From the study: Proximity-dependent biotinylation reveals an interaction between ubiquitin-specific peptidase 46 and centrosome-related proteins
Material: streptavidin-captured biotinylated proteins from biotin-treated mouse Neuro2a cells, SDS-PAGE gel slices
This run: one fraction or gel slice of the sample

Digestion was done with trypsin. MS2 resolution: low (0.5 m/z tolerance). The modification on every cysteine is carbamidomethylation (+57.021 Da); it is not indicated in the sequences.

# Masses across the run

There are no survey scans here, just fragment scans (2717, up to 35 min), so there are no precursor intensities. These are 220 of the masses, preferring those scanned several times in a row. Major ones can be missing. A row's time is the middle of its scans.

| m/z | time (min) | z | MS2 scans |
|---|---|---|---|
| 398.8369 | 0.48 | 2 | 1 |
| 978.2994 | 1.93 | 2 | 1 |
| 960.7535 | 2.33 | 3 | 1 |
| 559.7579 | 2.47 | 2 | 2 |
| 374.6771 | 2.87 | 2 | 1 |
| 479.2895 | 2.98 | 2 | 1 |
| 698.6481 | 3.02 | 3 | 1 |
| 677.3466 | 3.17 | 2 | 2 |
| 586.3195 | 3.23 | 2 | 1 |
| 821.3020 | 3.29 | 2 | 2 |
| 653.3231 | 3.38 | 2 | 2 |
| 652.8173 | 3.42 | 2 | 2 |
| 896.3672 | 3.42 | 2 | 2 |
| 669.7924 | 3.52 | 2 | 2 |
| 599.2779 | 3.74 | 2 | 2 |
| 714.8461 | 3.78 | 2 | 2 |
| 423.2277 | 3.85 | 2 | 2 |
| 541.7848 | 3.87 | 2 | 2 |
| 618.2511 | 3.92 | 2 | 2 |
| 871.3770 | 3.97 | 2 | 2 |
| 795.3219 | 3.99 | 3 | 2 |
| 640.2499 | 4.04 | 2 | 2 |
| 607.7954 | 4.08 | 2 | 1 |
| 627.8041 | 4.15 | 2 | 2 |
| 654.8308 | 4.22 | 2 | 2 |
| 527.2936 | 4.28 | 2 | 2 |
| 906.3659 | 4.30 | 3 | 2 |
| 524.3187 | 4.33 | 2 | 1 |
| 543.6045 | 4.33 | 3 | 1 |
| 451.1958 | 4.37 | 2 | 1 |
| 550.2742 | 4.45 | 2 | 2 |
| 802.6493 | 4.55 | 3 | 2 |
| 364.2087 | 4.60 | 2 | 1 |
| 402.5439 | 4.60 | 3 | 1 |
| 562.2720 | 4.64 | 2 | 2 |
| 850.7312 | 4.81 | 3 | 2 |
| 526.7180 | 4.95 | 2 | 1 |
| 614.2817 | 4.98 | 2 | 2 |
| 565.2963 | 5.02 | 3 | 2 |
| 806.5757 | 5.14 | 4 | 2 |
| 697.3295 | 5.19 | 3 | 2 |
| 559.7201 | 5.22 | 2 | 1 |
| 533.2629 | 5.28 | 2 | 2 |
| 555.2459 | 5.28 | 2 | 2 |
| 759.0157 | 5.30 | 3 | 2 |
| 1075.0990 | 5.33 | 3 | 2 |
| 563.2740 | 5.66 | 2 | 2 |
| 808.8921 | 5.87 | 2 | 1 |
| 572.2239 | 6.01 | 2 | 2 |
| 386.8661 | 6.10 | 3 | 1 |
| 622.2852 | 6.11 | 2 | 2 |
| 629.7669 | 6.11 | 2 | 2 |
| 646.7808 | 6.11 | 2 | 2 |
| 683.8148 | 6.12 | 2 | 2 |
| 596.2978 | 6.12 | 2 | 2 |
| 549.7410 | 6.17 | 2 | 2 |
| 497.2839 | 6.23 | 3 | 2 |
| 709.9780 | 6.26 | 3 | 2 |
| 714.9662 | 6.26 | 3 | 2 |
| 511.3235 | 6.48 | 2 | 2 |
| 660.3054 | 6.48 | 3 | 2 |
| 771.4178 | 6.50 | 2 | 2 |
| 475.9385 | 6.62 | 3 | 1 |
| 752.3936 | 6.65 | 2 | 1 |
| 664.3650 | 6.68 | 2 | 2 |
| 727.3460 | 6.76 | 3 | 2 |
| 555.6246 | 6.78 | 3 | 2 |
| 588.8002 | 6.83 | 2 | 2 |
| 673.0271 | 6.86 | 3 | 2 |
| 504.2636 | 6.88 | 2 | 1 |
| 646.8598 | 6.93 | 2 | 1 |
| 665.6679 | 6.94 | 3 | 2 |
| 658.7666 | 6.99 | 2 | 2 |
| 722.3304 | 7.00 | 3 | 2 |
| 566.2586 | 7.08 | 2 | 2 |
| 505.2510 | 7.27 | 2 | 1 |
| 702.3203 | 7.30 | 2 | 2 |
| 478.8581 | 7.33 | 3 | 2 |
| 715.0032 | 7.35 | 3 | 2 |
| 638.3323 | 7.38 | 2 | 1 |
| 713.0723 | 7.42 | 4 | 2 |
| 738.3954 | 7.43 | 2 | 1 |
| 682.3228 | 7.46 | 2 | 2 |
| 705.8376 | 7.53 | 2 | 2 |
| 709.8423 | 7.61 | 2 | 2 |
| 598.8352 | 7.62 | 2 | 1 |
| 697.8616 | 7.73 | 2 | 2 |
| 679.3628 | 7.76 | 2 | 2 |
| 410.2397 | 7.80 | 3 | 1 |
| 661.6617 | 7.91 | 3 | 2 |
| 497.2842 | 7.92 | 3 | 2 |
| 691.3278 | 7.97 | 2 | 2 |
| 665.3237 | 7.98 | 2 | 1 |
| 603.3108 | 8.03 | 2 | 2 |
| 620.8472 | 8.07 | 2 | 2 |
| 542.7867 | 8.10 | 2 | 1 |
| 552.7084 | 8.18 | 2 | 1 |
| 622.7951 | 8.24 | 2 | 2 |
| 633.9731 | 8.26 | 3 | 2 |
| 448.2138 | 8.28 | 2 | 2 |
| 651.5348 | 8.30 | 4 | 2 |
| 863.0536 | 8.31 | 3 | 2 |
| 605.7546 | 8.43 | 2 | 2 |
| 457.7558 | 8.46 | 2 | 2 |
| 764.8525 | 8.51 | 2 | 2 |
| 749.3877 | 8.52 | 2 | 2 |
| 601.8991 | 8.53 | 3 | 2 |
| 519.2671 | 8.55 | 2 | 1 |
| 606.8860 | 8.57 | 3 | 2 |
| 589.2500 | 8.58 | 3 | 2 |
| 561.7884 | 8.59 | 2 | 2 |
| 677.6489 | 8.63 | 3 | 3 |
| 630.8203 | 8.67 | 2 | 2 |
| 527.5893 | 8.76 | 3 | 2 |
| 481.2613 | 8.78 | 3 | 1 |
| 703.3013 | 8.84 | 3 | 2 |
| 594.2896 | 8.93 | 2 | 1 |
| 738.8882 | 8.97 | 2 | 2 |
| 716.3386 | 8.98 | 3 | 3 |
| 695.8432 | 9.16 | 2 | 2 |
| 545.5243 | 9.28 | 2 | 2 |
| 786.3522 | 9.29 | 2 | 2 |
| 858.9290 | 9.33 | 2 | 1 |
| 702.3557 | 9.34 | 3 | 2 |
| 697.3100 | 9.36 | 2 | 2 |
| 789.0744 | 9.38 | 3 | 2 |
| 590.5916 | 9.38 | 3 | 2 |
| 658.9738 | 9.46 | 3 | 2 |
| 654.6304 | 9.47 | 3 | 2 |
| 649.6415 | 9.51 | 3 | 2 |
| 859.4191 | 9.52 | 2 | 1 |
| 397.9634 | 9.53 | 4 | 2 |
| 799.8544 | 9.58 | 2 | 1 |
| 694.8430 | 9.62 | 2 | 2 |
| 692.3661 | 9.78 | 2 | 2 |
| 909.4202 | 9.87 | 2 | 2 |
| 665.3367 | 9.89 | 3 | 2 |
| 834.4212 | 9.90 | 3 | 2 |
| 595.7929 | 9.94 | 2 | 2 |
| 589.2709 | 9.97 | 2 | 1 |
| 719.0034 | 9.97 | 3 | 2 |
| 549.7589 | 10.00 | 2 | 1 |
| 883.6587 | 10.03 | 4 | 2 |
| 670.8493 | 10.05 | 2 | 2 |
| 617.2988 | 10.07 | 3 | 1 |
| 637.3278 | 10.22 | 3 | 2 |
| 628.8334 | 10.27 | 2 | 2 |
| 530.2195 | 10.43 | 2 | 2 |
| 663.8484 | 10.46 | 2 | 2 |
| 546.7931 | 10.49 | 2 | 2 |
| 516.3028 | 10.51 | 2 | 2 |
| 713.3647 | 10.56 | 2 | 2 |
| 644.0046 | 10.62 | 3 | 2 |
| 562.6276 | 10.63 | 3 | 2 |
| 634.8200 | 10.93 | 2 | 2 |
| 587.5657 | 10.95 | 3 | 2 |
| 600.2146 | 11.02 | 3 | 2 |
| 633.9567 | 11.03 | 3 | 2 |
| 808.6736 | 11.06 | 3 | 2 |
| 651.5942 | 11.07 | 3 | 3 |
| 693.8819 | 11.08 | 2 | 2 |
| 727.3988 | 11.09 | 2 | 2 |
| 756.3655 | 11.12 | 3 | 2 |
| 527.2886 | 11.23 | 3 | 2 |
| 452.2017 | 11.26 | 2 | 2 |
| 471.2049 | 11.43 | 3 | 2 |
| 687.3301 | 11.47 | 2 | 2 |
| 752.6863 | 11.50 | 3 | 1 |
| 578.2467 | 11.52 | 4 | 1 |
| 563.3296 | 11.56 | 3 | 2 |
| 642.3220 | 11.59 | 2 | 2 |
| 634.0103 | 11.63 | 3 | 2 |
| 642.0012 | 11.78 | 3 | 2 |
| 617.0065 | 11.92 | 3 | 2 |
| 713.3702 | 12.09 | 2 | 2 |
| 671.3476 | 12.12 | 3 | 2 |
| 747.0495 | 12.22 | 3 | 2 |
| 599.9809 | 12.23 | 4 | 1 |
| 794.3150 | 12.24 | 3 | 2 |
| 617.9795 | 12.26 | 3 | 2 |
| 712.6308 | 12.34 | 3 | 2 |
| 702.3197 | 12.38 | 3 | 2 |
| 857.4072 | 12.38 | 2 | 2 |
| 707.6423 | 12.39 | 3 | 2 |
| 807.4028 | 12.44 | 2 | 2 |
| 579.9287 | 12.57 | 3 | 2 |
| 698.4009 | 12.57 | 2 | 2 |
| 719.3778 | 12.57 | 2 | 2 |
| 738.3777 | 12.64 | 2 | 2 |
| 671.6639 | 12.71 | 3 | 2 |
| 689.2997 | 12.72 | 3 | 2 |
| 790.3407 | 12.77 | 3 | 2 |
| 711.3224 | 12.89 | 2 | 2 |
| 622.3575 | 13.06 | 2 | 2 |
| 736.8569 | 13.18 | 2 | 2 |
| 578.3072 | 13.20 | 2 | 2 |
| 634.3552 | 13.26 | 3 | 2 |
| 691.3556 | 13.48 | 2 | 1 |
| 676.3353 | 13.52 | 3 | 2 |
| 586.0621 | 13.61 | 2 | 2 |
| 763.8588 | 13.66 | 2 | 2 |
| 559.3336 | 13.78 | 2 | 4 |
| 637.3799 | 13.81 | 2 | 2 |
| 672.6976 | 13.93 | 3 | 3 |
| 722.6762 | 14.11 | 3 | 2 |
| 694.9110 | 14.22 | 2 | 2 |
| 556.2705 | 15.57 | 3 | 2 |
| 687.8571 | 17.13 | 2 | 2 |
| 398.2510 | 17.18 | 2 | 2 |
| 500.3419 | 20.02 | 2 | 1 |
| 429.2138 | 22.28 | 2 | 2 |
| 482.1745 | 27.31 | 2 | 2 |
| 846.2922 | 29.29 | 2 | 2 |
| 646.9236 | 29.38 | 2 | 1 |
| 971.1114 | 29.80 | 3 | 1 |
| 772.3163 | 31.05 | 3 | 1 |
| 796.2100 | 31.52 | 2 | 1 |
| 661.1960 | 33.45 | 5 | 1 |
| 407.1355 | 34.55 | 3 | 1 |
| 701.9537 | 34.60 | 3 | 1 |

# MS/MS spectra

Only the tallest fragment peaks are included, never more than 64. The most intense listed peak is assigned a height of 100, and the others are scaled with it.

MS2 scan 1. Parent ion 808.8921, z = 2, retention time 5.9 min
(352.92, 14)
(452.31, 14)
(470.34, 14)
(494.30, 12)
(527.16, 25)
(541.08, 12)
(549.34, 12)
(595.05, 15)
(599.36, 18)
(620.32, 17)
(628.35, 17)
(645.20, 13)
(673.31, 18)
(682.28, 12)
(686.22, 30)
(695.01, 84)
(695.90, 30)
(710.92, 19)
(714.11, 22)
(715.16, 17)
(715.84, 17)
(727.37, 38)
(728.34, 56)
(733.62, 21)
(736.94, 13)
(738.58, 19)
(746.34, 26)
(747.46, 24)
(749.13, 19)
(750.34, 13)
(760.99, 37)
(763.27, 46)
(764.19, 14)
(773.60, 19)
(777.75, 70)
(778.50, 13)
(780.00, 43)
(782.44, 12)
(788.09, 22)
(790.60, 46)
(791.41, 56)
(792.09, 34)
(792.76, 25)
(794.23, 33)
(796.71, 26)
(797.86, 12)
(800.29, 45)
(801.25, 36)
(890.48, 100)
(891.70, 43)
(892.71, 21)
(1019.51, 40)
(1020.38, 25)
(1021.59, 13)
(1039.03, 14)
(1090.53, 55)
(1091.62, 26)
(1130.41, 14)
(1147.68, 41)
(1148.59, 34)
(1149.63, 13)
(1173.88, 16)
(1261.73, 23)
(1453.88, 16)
Peptide call: VEQLGAEGNVEESQK
ID confidence: 90%
Peak assignments: 890.48 is y8; 695.01 is y13++; 1090.53 is y10; 800.29 is precursor-H2O++; 1147.68 is y11; 1019.51 is y9; 727.37 is b7; 1148.59 is y11 M+1; 1091.62 is y10 M+1; 527.16 is b5; 1020.38 is y9 M+1; 620.32 is y5; 470.34 is b4; 452.31 is b4-H2O

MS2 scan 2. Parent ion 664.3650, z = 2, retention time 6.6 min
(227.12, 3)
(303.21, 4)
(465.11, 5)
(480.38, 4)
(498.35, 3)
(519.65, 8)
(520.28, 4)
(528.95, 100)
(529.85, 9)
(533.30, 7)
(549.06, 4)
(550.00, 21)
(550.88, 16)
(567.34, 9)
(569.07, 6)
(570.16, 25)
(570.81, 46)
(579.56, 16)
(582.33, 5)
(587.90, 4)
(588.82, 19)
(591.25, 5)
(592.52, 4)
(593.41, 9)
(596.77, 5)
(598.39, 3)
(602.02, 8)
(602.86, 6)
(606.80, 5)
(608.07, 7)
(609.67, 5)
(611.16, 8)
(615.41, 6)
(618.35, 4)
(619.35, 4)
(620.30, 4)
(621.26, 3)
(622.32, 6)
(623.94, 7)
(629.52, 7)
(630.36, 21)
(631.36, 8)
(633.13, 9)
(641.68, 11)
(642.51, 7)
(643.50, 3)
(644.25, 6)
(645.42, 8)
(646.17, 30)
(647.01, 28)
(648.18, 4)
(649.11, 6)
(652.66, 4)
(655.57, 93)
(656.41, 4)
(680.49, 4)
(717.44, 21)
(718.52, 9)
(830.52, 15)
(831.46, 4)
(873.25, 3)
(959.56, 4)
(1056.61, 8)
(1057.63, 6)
Peptide call: LGTPELSPTERK
ID confidence: 99%
Peak assignments: 528.95 is y9++; 655.57 is precursor-H2O++; 630.36 is y5; 717.44 is y6; 579.56 is y10++; 830.52 is y7; 593.41 is b6-H2O; 718.52 is y6 M+1; 1056.61 is y9; 631.36 is y5 M+1; 533.30 is y4; 1057.63 is y9 M+1; 303.21 is y2; 680.49 is b7-H2O; 959.56 is y8; 831.46 is y7 M+1; 498.35 is b5

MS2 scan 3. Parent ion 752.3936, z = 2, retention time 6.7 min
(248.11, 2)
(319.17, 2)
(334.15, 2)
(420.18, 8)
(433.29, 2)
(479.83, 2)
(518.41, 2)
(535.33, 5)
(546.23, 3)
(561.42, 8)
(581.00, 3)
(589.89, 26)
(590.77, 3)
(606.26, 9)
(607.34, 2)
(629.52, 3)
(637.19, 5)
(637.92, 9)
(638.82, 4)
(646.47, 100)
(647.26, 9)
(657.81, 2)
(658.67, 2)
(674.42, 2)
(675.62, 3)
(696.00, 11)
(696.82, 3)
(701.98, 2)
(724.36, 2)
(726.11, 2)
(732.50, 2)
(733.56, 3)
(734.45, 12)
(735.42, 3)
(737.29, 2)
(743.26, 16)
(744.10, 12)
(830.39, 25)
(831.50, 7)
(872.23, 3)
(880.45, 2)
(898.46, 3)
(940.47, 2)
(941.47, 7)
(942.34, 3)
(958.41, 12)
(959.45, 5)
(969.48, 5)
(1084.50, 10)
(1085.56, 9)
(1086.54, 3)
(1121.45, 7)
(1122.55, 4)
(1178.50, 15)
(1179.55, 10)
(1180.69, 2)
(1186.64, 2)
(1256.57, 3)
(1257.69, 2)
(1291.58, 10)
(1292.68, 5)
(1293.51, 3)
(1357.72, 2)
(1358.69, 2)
Peptide call: IVIGYQSHADTATK
ID confidence: 99%
Peak assignments: 646.47 is y12++; 589.89 is y11++; 830.39 is y8; 1178.50 is y11; 958.41 is y9; 696.00 is y13++; 1291.58 is y12; 1179.55 is y11 M+1; 1084.50 is b10; 606.26 is y6; 420.18 is y4; 561.42 is y10++; 831.50 is y8 M+1; 1121.45 is y10; 969.48 is b9; 1292.68 is y12 M+1; 535.33 is y5; 959.45 is y9 M+1; 1122.55 is y10 M+1; 546.23 is b5; 898.46 is b8; 1256.57 is b12; 479.83 is y9++; 248.11 is y2; 674.42 is b6; 607.34 is y6 M+1; 1257.69 is b12 M+1; 940.47 is y9-H2O; 880.45 is b8-H2O; 1357.72 is b13; 319.17 is y3

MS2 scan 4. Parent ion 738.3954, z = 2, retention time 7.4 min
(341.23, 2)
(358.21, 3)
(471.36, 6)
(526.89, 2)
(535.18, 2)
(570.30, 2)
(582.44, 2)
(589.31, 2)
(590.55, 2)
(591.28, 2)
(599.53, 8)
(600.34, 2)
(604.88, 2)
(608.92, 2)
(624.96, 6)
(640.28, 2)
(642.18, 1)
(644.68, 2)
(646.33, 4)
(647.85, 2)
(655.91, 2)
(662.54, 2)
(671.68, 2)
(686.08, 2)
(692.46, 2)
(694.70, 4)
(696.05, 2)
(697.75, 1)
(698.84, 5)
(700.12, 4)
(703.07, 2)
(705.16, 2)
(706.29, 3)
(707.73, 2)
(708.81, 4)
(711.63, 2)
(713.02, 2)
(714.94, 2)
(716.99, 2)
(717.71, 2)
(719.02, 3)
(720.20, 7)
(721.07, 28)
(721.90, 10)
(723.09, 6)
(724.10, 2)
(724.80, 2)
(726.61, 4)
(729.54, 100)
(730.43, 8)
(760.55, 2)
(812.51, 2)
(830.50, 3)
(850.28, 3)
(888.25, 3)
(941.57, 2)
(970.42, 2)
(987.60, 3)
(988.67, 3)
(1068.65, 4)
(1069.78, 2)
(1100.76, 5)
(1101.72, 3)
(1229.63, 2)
Peptide call: FLEQQNQVLQTK
ID confidence: 90%
Peak assignments: 729.54 is precursor-H2O++; 1100.76 is b9; 1068.65 is y9-H2O; 646.33 is b5; 987.60 is b8; 830.50 is y7; 358.21 is y3-H2O; 1101.72 is b9 M+1; 570.30 is y5-H2O; 812.51 is y7-H2O; 1069.78 is y9-H2O M+1

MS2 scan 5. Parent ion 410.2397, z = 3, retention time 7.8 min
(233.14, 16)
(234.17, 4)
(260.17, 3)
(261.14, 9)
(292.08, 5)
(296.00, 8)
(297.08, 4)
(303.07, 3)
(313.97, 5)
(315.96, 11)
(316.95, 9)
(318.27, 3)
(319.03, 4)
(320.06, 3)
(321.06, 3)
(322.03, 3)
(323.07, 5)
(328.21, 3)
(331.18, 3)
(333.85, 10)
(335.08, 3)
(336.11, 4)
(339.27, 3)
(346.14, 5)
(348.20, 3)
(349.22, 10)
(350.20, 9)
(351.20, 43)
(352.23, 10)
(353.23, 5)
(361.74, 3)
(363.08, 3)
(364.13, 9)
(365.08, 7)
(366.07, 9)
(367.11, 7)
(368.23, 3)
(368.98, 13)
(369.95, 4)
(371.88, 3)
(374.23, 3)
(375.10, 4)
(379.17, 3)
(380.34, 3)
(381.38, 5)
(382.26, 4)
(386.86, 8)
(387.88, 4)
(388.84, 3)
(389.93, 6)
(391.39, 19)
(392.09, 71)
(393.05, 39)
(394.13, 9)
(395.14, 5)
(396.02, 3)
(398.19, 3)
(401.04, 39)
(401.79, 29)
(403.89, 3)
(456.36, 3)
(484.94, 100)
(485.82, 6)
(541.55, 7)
Peptide call: FIGPSPEVVRK
ID confidence: 90%
Peak assignments: 484.94 is y9++; 233.14 is a2; 315.96 is y5++; 364.13 is y6++; 261.14 is b2; 318.27 is b3

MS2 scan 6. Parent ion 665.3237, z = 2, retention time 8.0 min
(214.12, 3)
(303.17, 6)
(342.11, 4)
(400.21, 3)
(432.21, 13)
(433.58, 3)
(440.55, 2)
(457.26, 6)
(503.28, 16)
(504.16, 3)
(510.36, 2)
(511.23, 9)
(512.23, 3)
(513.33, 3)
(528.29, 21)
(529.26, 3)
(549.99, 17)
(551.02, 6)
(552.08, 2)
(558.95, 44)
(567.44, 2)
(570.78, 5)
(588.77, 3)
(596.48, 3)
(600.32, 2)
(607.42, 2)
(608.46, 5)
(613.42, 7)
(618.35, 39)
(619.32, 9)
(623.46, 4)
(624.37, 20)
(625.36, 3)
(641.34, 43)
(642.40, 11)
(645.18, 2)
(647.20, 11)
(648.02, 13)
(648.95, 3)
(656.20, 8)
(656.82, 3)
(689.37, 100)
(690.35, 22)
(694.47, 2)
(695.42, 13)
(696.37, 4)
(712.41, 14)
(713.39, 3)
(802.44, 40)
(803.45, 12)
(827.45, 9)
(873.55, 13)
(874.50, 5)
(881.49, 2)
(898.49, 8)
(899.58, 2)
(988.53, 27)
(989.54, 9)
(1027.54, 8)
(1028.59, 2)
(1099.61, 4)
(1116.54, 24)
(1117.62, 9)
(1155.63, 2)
Peptide call: NVQDAIADAEQR
ID confidence: 99%
Peak assignments: 689.37 is y6; 558.95 is y10++; 641.34 is b6; 802.44 is y7; 618.35 is y5; 988.53 is y9; 1116.54 is y10; 690.35 is y6 M+1; 528.29 is b5; 624.37 is b6-NH3; 549.99 is y10-H2O++; 503.28 is y4; 712.41 is b7; 873.55 is y8; 432.21 is y3; 695.42 is b7-NH3; 803.45 is y7 M+1; 642.40 is b6 M+1; 989.54 is y9 M+1; 1117.62 is y10 M+1; 827.45 is b8; 511.23 is b5-NH3; 619.32 is y5 M+1; 656.20 is precursor-H2O++; 898.49 is b9; 1027.54 is b10; 613.42 is a6; 303.17 is y2; 457.26 is b4; 608.46 is y11++; 874.50 is y8 M+1; 623.46 is b6-H2O; 1099.61 is y10-NH3; 342.11 is b3; 696.37 is b7-NH3 M+1; 625.36 is b6-NH3 M+1; 529.26 is b5 M+1; 713.39 is b7 M+1; 214.12 is b2; 512.23 is b5-NH3 M+1; 504.16 is y4 M+1; 1028.59 is b10 M+1; 510.36 is b5-H2O; 600.32 is y5-H2O; 881.49 is b9-NH3; 694.47 is b7-H2O; 899.58 is b9 M+1; 1155.63 is b11

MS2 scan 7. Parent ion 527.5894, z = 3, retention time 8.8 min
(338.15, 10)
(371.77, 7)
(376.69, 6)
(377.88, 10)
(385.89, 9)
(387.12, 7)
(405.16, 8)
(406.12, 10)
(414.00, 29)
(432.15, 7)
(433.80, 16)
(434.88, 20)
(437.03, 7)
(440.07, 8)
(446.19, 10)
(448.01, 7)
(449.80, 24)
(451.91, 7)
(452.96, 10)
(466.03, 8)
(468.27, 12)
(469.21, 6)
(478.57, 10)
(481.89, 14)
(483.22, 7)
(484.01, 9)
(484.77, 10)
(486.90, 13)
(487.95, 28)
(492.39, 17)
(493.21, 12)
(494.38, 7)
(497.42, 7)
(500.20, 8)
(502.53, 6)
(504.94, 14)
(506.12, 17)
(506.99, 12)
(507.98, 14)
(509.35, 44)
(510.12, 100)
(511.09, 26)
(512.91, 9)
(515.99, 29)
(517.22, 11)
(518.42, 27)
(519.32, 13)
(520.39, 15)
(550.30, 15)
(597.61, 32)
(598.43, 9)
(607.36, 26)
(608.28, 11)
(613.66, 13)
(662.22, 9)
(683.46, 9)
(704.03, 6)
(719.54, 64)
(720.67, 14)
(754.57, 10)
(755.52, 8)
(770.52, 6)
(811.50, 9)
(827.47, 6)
Peptide call: HIGLVYSGM[Oxidation]GPDYR
ID confidence: 99%
Peak assignments: 487.95 is b9++; 607.36 is y5; 449.80 is y8++; 520.39 is b5; 550.30 is y4; 608.28 is y5 M+1; 338.15 is y2; 754.57 is y6; 683.46 is b6; 811.50 is y7; 385.89 is b7++; 827.47 is b8; 704.03 is b13++; 770.52 is b7

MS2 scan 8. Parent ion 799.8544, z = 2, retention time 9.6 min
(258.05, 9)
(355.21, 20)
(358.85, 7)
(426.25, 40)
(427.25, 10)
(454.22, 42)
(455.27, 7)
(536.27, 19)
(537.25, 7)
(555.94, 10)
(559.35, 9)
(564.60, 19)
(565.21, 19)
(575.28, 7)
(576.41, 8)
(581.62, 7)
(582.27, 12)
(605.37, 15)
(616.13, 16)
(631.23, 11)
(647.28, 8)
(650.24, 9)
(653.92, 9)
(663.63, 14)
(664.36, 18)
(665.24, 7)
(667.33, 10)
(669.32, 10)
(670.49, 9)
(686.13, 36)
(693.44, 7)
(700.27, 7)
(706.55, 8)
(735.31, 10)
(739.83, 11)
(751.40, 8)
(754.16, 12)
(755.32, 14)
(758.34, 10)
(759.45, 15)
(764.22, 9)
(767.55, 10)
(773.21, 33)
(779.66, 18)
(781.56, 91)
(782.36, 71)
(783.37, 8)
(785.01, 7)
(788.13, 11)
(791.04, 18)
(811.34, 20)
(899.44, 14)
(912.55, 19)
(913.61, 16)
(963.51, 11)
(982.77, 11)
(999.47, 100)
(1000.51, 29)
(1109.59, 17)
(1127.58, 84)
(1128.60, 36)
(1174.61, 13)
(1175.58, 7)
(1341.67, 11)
Peptide call: EQDVQSTFQEMEK
ID confidence: 99%
Peak assignments: 999.47 is y8; 1127.58 is y9; 454.22 is b4-H2O; 1128.60 is y9 M+1; 1000.51 is y8 M+1; 355.21 is b3-H2O; 811.34 is y6; 536.27 is y4; 912.55 is y7; 664.36 is y5; 791.04 is precursor-H2O++; 1174.61 is b10-H2O; 582.27 is b5-H2O; 1341.67 is y11; 669.32 is b6-H2O; 735.31 is y12++; 258.05 is b2; 647.28 is y5-NH3; 665.24 is y5 M+1; 537.25 is y4 M+1

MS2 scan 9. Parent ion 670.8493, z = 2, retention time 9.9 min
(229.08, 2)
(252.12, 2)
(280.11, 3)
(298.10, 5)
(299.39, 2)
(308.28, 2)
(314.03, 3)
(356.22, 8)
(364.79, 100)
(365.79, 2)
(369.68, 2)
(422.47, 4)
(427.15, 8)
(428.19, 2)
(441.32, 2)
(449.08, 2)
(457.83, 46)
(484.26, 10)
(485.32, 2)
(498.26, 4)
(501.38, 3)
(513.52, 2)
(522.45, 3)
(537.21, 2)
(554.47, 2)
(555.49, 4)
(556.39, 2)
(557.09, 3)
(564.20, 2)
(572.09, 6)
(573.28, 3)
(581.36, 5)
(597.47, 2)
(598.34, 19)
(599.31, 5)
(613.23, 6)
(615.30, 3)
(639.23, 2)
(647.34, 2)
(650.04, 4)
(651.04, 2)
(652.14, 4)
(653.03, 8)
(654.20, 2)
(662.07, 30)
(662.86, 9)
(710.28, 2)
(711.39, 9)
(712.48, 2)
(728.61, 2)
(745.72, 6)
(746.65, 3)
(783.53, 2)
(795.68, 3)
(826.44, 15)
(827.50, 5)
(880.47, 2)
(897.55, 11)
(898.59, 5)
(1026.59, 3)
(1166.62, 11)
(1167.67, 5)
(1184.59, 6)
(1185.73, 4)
Peptide call: [Gln->pyro-Glu]-QSVEADINGLRR
ID confidence: 99%
Peak assignments: 364.79 is y6++; 457.83 is y8++; 662.07 is precursor-H2O++; 598.34 is y5-NH3; 826.44 is y7-NH3; 897.55 is y8-NH3 or b9; 1166.62 is b11; 484.26 is y4-NH3; 711.39 is y6-NH3; 427.15 is b4; 613.23 is b6; 827.50 is y7-NH3 M+1; 298.10 is b3; 1167.67 is b11 M+1; 599.31 is y5-NH3 M+1; 498.26 is b5; 501.38 is y4; 522.45 is y9++; 1026.59 is y9-NH3; 280.11 is b3-H2O; 712.48 is y6-NH3 M+1; 485.32 is y4-NH3 M+1; 428.19 is b4 M+1

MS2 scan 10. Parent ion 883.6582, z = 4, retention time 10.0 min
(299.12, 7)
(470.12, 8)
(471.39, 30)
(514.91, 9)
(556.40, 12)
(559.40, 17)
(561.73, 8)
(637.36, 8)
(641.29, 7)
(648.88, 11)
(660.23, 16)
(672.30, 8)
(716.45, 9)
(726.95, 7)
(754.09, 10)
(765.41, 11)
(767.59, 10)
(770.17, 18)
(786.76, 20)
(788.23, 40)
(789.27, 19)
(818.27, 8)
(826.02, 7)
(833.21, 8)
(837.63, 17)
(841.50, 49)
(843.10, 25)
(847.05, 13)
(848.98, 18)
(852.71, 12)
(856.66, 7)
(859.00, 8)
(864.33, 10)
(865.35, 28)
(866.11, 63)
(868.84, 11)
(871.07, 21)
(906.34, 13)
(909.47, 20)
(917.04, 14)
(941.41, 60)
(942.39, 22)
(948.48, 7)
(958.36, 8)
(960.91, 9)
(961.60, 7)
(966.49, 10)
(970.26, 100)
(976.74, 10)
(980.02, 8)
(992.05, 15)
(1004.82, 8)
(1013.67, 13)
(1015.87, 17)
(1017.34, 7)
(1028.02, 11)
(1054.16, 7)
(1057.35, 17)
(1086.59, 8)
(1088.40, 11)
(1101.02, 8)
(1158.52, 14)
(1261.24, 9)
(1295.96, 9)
Peptide call: [Acetyl]-AESSAATQSPSVSSSSSGAEPSALGGGGGSPGACPALGAK
ID confidence: 90%
Peak assignments: 970.26 is y23++; 941.41 is y10; 841.50 is y20++; 788.23 is b8; 471.39 is y10++; 942.39 is y10 M+1; 789.27 is b8 M+1; 1057.35 is y25++; 660.23 is b7; 1158.52 is b12; 917.04 is b20-H2O++; 1013.67 is y24++; 906.34 is y21++; 556.40 is y6; 1295.96 is b30++; 514.91 is y11++; 716.45 is y7; 960.91 is y23-H2O++; 470.12 is b5-H2O

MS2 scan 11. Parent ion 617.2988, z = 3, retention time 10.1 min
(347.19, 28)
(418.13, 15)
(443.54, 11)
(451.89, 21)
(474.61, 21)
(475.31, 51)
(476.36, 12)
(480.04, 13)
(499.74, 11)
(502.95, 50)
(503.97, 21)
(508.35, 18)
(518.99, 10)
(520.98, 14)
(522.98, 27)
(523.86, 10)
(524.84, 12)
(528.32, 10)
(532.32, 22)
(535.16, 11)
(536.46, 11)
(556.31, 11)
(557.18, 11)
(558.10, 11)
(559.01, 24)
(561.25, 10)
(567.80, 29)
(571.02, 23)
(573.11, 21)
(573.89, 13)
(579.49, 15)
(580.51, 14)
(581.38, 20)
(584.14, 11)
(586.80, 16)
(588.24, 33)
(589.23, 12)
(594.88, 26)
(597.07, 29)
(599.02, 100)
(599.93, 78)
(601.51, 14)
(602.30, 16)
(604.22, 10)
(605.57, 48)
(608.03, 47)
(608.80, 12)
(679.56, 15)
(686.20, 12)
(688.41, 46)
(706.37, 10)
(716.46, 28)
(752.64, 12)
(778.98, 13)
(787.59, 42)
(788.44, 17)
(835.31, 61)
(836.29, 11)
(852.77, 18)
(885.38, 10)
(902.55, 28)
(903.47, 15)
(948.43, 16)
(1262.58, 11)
Peptide call: QYTSPEEIDAQLQAEK
ID confidence: 99%
Peak assignments: 835.31 is b7; 475.31 is y4; 688.41 is b12++; 787.59 is y7; 588.24 is y5; 567.80 is b10++; 716.46 is y6; 902.55 is y8; 347.19 is y3; 532.32 is b9++; 451.89 is y8++; 573.11 is y10++; 508.35 is y9++; 852.77 is b15++ or y15-H2O++; 788.44 is y7 M+1; 948.43 is b8; 903.47 is y8 M+1; 679.56 is b12-H2O++; 752.64 is b13++; 476.36 is y4 M+1; 686.20 is y12++; 589.23 is y5 M+1; 1262.58 is b11; 836.29 is b7 M+1; 706.37 is b6

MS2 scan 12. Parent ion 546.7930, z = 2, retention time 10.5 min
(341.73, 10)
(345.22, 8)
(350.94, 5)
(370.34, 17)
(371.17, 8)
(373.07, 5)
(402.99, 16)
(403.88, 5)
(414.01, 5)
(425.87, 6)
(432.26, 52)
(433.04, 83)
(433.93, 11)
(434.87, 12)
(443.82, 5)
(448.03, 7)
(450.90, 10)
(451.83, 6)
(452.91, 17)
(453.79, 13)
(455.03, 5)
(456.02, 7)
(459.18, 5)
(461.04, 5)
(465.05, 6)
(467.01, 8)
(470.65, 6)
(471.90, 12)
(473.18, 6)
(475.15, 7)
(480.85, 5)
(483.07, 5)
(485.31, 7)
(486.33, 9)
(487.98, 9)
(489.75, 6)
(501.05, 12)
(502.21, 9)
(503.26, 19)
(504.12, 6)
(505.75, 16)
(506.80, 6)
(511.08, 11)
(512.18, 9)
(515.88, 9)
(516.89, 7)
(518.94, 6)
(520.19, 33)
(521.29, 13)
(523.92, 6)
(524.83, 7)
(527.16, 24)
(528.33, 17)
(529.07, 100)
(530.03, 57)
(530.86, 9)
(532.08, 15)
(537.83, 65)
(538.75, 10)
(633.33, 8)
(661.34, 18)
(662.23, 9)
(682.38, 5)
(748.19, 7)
Peptide call: [Gln->pyro-Glu]-QLEGHLSLGR
ID confidence: 95%
Peak assignments: 537.83 is precursor-H2O++; 432.26 is y4; 661.34 is b6; 370.34 is y7++; 434.87 is y8++; 341.73 is y6++; 662.23 is b6 M+1; 345.22 is y3; 682.38 is y6

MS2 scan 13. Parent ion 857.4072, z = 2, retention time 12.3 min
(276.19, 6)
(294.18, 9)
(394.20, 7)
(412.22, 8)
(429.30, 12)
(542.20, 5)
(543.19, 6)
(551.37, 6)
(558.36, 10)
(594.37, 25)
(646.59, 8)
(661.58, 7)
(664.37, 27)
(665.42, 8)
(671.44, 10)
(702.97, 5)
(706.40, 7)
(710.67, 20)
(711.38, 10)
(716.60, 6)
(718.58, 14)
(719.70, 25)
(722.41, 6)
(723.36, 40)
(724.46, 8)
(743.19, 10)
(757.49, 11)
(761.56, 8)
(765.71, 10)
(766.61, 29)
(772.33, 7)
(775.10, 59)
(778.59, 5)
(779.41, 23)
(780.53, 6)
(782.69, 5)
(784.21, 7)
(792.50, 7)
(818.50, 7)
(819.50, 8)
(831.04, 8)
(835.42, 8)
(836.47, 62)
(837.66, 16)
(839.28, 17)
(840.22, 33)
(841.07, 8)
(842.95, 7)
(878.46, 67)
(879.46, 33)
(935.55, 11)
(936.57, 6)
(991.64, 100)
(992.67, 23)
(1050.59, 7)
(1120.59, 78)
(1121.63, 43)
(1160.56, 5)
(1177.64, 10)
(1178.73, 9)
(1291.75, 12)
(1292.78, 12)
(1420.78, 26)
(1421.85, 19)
Peptide call: LGEHNIDVLEGNEQF
ID confidence: 99%
Peak assignments: 991.64 is b9; 1120.59 is b10; 878.46 is b8; 836.47 is y7; 775.10 is b14++; 1121.63 is b10 M+1; 723.36 is y6; 879.46 is b8 M+1; 664.37 is b6; 1420.78 is b13; 594.37 is y5; 779.41 is b7; 992.67 is b9 M+1; 1421.85 is b13 M+1; 837.66 is y7 M+1; 1291.75 is b12; 1292.78 is b12 M+1; 935.55 is y8; 1177.64 is b11; 1178.73 is b11 M+1; 294.18 is y2; 646.59 is b12++ or b6-H2O; 724.46 is y6 M+1; 665.42 is b6 M+1; 761.56 is b7-H2O; 819.50 is y7-NH3; 818.50 is y7-H2O; 706.40 is y6-NH3; 772.33 is y13++; 1050.59 is y9; 551.37 is b5; 276.19 is y2-H2O; 780.53 is b7 M+1; 936.57 is y8 M+1; 1160.56 is b11-NH3

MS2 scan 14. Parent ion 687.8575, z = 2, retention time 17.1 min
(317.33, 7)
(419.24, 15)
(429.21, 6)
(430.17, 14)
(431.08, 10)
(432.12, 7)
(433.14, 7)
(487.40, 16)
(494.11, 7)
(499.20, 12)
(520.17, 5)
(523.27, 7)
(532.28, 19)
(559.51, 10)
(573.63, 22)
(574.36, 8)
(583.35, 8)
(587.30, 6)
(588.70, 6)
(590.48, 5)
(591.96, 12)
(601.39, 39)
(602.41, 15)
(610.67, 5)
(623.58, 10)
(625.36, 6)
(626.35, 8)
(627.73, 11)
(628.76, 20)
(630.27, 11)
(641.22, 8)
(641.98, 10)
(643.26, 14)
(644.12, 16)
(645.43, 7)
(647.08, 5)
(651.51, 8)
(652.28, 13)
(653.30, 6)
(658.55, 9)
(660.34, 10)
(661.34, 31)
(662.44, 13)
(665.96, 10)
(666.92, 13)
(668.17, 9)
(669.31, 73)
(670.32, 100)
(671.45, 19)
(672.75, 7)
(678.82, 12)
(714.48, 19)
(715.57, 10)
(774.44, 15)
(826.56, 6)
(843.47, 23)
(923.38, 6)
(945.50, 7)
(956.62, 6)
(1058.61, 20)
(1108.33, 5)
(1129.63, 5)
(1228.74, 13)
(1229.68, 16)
Peptide call: [Gln->pyro-Glu]-QFCLELNGLAVK
ID confidence: 99%
Peak assignments: 601.39 is y6; 661.34 is b5; 843.47 is y8; 1058.61 is b9; 714.48 is y7; 532.28 is b4; 487.40 is y5; 602.41 is y6 M+1; 774.44 is b6; 419.24 is b3; 643.26 is b5-H2O; 1228.74 is b11; 662.44 is b5 M+1; 678.82 is precursor-H2O++; 623.58 is y11-H2O++; 715.57 is y7 M+1; 583.35 is y6-H2O; 317.33 is y3; 945.50 is b8; 826.56 is y8-NH3; 956.62 is y9; 1129.63 is b10

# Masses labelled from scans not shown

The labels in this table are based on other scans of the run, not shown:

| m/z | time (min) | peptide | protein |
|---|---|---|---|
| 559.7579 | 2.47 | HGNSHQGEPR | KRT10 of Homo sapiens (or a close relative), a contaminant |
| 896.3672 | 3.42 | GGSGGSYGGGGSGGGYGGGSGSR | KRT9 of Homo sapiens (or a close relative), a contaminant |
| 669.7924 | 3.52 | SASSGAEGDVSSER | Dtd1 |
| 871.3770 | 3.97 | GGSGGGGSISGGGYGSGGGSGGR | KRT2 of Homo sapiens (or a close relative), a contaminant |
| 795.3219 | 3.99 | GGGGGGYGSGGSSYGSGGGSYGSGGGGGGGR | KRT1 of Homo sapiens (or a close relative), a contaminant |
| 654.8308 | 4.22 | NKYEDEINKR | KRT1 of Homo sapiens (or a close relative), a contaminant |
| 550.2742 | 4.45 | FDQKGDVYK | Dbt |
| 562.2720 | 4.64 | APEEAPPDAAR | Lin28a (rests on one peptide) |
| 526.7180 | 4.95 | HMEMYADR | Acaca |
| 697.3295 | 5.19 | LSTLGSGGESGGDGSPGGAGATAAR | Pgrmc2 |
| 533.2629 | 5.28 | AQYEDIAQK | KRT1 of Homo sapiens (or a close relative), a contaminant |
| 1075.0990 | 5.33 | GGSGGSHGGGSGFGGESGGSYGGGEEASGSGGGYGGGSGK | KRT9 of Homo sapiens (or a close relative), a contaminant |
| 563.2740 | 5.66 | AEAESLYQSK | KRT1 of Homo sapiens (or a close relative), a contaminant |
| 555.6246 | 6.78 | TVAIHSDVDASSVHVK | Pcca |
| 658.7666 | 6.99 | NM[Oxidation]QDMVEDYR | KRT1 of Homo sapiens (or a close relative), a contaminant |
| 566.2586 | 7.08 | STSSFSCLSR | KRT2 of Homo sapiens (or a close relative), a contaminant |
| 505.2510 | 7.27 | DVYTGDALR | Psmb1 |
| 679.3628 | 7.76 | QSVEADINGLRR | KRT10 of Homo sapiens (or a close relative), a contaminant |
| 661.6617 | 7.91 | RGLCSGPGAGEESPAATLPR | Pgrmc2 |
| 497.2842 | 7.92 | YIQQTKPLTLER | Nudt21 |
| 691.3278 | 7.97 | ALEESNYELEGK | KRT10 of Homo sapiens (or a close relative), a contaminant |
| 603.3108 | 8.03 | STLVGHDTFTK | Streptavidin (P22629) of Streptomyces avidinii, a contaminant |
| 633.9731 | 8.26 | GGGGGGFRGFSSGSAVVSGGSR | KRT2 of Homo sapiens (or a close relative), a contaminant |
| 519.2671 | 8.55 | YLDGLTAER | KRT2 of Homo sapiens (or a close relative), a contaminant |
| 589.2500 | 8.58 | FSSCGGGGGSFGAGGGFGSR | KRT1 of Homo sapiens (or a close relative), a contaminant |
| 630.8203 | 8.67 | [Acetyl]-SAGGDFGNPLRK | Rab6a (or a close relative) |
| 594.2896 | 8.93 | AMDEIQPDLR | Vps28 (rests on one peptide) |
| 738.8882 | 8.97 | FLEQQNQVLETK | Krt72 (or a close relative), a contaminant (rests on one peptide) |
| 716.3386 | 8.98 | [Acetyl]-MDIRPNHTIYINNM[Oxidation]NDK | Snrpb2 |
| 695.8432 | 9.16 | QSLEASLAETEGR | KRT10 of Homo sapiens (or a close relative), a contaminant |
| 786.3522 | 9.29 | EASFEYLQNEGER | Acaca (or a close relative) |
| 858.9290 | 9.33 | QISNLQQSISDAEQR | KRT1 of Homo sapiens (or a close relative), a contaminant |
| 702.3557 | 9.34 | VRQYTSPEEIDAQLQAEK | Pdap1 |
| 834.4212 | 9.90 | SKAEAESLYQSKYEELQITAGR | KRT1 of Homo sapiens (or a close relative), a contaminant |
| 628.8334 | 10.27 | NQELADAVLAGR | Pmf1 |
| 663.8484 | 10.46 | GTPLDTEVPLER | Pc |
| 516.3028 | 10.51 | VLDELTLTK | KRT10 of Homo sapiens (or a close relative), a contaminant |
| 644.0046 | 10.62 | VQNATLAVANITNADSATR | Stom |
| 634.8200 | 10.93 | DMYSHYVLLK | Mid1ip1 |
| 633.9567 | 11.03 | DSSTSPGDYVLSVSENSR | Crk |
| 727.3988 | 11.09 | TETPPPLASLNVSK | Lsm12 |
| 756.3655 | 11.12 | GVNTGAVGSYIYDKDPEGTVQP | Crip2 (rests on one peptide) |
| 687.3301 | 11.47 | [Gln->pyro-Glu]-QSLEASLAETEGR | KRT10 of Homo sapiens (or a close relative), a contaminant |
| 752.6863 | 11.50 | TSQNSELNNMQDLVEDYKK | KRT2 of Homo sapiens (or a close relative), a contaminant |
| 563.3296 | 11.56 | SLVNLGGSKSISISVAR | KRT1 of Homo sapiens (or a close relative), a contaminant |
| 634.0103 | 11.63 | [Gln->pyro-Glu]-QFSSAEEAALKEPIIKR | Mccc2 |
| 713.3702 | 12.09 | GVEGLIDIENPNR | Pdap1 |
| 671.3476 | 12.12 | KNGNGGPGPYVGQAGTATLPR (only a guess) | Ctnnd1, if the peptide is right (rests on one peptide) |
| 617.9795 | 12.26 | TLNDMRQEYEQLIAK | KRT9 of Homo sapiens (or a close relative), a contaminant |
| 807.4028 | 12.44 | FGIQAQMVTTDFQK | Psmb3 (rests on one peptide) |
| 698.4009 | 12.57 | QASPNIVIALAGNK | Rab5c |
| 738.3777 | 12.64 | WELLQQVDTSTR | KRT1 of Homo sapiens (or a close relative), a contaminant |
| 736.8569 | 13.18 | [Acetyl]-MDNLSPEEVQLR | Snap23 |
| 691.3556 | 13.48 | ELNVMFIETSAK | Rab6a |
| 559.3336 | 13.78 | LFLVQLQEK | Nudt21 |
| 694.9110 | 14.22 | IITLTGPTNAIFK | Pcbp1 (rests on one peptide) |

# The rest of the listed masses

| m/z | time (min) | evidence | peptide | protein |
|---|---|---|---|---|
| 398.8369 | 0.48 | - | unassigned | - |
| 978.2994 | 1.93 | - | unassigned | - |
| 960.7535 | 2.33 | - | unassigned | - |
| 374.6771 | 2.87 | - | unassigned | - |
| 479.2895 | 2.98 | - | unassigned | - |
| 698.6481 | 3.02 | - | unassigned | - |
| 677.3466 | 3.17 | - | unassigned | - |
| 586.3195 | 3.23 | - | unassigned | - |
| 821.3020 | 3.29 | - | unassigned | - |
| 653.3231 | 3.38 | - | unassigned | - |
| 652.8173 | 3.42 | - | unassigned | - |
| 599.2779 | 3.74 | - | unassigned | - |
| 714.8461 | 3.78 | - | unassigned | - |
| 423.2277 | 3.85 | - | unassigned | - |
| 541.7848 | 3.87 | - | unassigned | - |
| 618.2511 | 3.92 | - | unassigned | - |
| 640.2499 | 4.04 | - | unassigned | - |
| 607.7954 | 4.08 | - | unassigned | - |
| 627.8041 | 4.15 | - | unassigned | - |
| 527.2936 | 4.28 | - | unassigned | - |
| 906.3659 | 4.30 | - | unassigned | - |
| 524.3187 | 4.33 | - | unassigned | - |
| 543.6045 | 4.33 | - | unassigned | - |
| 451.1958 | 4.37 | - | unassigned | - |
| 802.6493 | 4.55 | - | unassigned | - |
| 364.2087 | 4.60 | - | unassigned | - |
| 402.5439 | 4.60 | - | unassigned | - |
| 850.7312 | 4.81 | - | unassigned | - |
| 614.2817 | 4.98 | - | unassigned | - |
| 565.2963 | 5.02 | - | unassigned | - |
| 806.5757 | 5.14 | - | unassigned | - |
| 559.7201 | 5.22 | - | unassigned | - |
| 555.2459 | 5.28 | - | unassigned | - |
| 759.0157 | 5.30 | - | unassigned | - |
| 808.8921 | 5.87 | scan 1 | VEQLGAEGNVEESQK | Luc7l2 |
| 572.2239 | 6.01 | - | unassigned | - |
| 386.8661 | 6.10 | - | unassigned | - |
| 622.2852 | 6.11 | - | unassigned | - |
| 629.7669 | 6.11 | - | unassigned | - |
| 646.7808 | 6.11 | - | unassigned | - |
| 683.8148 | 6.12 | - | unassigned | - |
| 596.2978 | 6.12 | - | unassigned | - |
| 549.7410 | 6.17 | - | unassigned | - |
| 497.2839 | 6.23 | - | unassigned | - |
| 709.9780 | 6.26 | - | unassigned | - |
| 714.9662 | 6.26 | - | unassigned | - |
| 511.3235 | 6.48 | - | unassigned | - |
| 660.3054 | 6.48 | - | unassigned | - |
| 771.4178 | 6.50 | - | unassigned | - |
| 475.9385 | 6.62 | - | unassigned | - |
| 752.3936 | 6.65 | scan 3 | IVIGYQSHADTATK | Eif4e |
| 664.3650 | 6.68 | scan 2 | LGTPELSPTERK | Acaca |
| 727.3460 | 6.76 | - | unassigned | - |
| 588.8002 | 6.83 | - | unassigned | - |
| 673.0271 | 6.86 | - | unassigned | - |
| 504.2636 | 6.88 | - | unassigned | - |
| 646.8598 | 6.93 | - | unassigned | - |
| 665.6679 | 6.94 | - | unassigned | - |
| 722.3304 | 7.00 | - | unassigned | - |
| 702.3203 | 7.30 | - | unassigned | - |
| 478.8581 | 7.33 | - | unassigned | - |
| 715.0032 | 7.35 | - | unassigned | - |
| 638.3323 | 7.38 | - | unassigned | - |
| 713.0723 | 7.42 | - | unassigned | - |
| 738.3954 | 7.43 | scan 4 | FLEQQNQVLQTK | KRT1 of Homo sapiens (or a close relative), a contaminant |
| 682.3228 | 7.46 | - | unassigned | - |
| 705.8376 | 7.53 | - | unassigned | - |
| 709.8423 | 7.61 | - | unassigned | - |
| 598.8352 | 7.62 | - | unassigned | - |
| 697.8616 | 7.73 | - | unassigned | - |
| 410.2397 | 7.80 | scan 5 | FIGPSPEVVRK | Pc |
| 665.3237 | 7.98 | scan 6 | NVQDAIADAEQR | KRT2 of Homo sapiens (or a close relative), a contaminant |
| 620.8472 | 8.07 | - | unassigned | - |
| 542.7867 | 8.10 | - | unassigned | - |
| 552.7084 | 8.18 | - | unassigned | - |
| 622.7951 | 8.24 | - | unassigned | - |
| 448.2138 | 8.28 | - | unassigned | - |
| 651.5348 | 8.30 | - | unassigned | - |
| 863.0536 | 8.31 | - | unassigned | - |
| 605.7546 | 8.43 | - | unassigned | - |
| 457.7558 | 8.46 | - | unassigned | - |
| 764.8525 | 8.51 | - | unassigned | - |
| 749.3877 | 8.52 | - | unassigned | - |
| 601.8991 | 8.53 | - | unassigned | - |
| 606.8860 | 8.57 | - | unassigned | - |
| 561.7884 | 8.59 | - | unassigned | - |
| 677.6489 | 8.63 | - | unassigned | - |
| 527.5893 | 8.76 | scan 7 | HIGLVYSGM[Oxidation]GPDYR | Psma2 |
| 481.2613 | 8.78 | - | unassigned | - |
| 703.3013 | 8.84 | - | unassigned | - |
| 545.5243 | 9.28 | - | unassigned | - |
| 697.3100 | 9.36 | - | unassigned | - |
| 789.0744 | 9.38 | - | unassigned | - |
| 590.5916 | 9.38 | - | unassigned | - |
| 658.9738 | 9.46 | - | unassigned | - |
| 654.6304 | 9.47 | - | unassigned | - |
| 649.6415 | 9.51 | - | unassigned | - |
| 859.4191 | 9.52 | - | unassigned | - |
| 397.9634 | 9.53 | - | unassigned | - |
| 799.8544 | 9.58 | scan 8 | EQDVQSTFQEMEK | Cbr4 |
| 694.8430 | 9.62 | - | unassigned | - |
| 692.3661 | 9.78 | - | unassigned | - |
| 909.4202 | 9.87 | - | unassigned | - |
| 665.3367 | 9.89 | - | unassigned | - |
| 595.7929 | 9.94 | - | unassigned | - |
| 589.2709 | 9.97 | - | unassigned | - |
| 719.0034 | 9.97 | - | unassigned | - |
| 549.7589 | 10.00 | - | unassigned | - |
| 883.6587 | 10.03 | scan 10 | [Acetyl]-AESSAATQSPSVSSSSSGAEPSALGGGGGSPGACPALGAK | Rtn3 |
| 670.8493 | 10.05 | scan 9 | [Gln->pyro-Glu]-QSVEADINGLRR | KRT10 of Homo sapiens (or a close relative), a contaminant |
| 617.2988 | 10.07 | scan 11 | QYTSPEEIDAQLQAEK | Pdap1 |
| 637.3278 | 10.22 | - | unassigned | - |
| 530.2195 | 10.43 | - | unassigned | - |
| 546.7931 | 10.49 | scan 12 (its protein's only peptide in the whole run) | [Gln->pyro-Glu]-QLEGHLSLGR | Pex11b (rests on one peptide) |
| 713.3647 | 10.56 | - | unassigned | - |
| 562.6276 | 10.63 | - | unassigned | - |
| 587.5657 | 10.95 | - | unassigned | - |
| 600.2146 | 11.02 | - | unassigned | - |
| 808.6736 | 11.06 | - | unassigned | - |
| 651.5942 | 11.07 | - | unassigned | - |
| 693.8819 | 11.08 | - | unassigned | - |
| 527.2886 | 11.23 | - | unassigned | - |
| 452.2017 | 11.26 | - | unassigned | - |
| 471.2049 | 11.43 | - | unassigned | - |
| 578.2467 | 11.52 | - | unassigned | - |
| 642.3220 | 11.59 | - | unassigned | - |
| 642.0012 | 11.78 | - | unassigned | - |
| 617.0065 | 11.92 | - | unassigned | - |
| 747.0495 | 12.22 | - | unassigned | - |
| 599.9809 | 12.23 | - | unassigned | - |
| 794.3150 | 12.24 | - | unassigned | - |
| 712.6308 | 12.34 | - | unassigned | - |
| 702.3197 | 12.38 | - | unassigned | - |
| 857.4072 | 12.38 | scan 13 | LGEHNIDVLEGNEQF | Trypsin (P00761) of Sus scrofa, a contaminant |
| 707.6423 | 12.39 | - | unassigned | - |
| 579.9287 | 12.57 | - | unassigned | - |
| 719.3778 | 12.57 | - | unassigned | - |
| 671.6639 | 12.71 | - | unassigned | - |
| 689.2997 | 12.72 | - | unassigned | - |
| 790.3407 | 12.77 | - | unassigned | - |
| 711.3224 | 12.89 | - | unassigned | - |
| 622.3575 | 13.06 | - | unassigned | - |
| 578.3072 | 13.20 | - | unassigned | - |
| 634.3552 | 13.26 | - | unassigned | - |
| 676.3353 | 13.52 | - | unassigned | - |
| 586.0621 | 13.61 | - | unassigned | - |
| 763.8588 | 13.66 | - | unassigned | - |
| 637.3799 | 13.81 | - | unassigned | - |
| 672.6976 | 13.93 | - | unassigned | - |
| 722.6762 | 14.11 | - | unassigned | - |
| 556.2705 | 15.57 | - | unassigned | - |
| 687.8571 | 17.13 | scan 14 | [Gln->pyro-Glu]-QFCLELNGLAVK | Mob4 |
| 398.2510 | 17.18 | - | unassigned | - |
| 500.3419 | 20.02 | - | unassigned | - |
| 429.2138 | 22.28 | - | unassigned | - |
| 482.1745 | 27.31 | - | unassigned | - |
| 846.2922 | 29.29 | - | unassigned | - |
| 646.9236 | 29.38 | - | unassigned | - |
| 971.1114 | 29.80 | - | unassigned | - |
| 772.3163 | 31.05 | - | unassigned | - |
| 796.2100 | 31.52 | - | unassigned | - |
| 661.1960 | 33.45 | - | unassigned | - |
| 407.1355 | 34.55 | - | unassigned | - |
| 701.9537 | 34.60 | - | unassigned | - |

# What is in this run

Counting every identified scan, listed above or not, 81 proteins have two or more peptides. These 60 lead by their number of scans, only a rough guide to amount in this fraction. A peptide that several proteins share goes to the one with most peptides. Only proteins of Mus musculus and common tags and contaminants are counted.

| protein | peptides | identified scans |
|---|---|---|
| Keratin, type II cytoskeletal 1 (KRT1, P04264, Homo sapiens), a common contaminant | 45 | 77 |
| Keratin, type I cytoskeletal 10 (KRT10, P13645, Homo sapiens), a common contaminant | 32 | 48 |
| Keratin, type II cytoskeletal 2 epidermal (KRT2, P35908, Homo sapiens), a common contaminant | 30 | 40 |
| Keratin, type I cytoskeletal 9 (KRT9, P35527, Homo sapiens), a common contaminant | 21 | 31 |
| Acetyl-CoA carboxylase 1 (Acaca, Q5SWU9) | 20 | 23 |
| Cleavage and polyadenylation specificity factor subunit 5 (Nudt21, Q9CQF3) | 15 | 22 |
| Stomatin (Stom, P54116) | 13 | 16 |
| Trypsin (P00761, Sus scrofa), a common contaminant | 4 | 16 |
| Methylcrotonoyl-CoA carboxylase beta chain, mitochondrial (Mccc2, Q3ULD5) | 13 | 15 |
| 28 kDa heat- and acid-stable phosphoprotein (Pdap1, Q3UHX2) | 9 | 14 |
| Keratin, type I cytoskeletal 14 (KRT14, P02533, Homo sapiens), a common contaminant | 11 | 12 |
| Peroxiredoxin-4 (Prdx4, O08807) | 8 | 12 |
| Adapter molecule crk (Crk, Q64010) | 7 | 11 |
| Propionyl-CoA carboxylase beta chain, mitochondrial (Pccb, Q99MN9) | 9 | 10 |
| Pyruvate carboxylase, mitochondrial (Pc, Q05920) | 8 | 10 |
| Membrane-associated progesterone receptor component 2 (Pgrmc2, Q80UU9) | 6 | 9 |
| Ras-related protein Rab-6A (Rab6a, P35279) | 6 | 8 |
| Streptavidin (P22629, Streptomyces avidinii), a common contaminant | 4 | 8 |
| Propionyl-CoA carboxylase alpha chain, mitochondrial (Pcca, Q91ZA3) | 7 | 7 |
| Synaptobrevin homolog YKT6 (Ykt6, Q9CQW1) | 7 | 7 |
| Keratin, type II cytoskeletal 5 (KRT5, P13647, Homo sapiens), a common contaminant | 7 | 7 |
| 3-oxoacyl-[acyl-carrier-protein] reductase (Cbr4, Q91VT4) | 6 | 7 |
| Methylcrotonoyl-CoA carboxylase subunit alpha, mitochondrial (Mccc1, Q99MR8) | 6 | 7 |
| T-complex protein 1 subunit delta (Cct4, P80315) | 6 | 7 |
| GTP-binding nuclear protein Ran (Ran, P62827) | 5 | 7 |
| Proteasome subunit alpha type-2 (Psma2, P49722) | 4 | 7 |
| Small ribosomal subunit protein eS25 (Rps25, P62852) | 6 | 6 |
| Proteasome subunit beta type-1 (Psmb1, O09061) | 6 | 6 |
| Heat shock cognate 71 kDa protein (Hspa8, P63017) | 5 | 6 |
| Putative RNA-binding protein Luc7-like 2 (Luc7l2, Q7TNC4) | 5 | 6 |
| BAG family molecular chaperone regulator 2 (Bag2, Q91YN9) | 4 | 6 |
| Protein lin-7 homolog C (Lin7c, O88952) | 5 | 5 |
| Small ribosomal subunit protein uS13 (Rps18, P62270) | 5 | 5 |
| HAUS augmin-like complex subunit 2 (Haus2, Q9CQS9) | 5 | 5 |
| Large ribosomal subunit protein uL13 (Rpl13a, P19253) | 4 | 5 |
| Small nuclear ribonucleoprotein-associated protein B (Snrpb, P27048) | 4 | 5 |
| Polyamine-modulated factor 1 (Pmf1, Q9CPV5) | 4 | 5 |
| Ribosome-recycling factor, mitochondrial (Mrrf, Q9D6S7) | 4 | 5 |
| MOB-like protein phocein (Mob4, Q6PEB6) | 4 | 5 |
| Ras-related protein Rab-5A (Rab5a, Q9CQD1) | 3 | 5 |
| Reticulon-3 (Rtn3, Q9ES97) | 3 | 5 |
| DNA-directed RNA polymerases I, II, and III subunit RPABC1 (Polr2e, Q80UW8) | 3 | 5 |
| ATP synthase peripheral stalk subunit b, mitochondrial (Atp5pb, Q9CQQ7) | 4 | 4 |
| Synaptosomal-associated protein 25 (Snap25, P60879) | 4 | 4 |
| Zinc finger matrin-type protein 2 (Zmat2, Q9CPW7) | 4 | 4 |
| Eukaryotic translation initiation factor 4E (Eif4e, P63073) | 4 | 4 |
| Acyl-protein thioesterase 2 (Lypla2, Q9WTL7) | 4 | 4 |
| Triosephosphate isomerase (Tpi1, P17751) | 4 | 4 |
| Protein LSM12 (Lsm12, Q9D0R8) | 4 | 4 |
| Ras-related protein Rab-14 (Rab14, Q91V41) | 4 | 4 |
| Tumor protein D52 (Tpd52, Q62393) | 4 | 4 |
| Ubiquitin carboxyl-terminal hydrolase isozyme L1 (Uchl1, Q9R0P9) | 4 | 4 |
| Large ribosomal subunit protein eL24 (Rpl24, Q8BP67) | 3 | 4 |
| U2 small nuclear ribonucleoprotein B'' (Snrpb2, Q9CQI7) | 3 | 4 |
| D-aminoacyl-tRNA deacylase 1 (Dtd1, Q9DD18) | 3 | 3 |
| Large ribosomal subunit protein uL1 (Rpl10a, P53026) | 3 | 3 |
| Protein-L-isoaspartate(D-aspartate) O-methyltransferase (Pcmt1, P23506) | 3 | 3 |
| Large ribosomal subunit protein eL19 (Rpl19, P84099) | 3 | 3 |
| Proteasome subunit alpha type-6 (Psma6, Q9QUM9) | 3 | 3 |
| T-complex protein 1 subunit theta (Cct8, P42932) | 3 | 3 |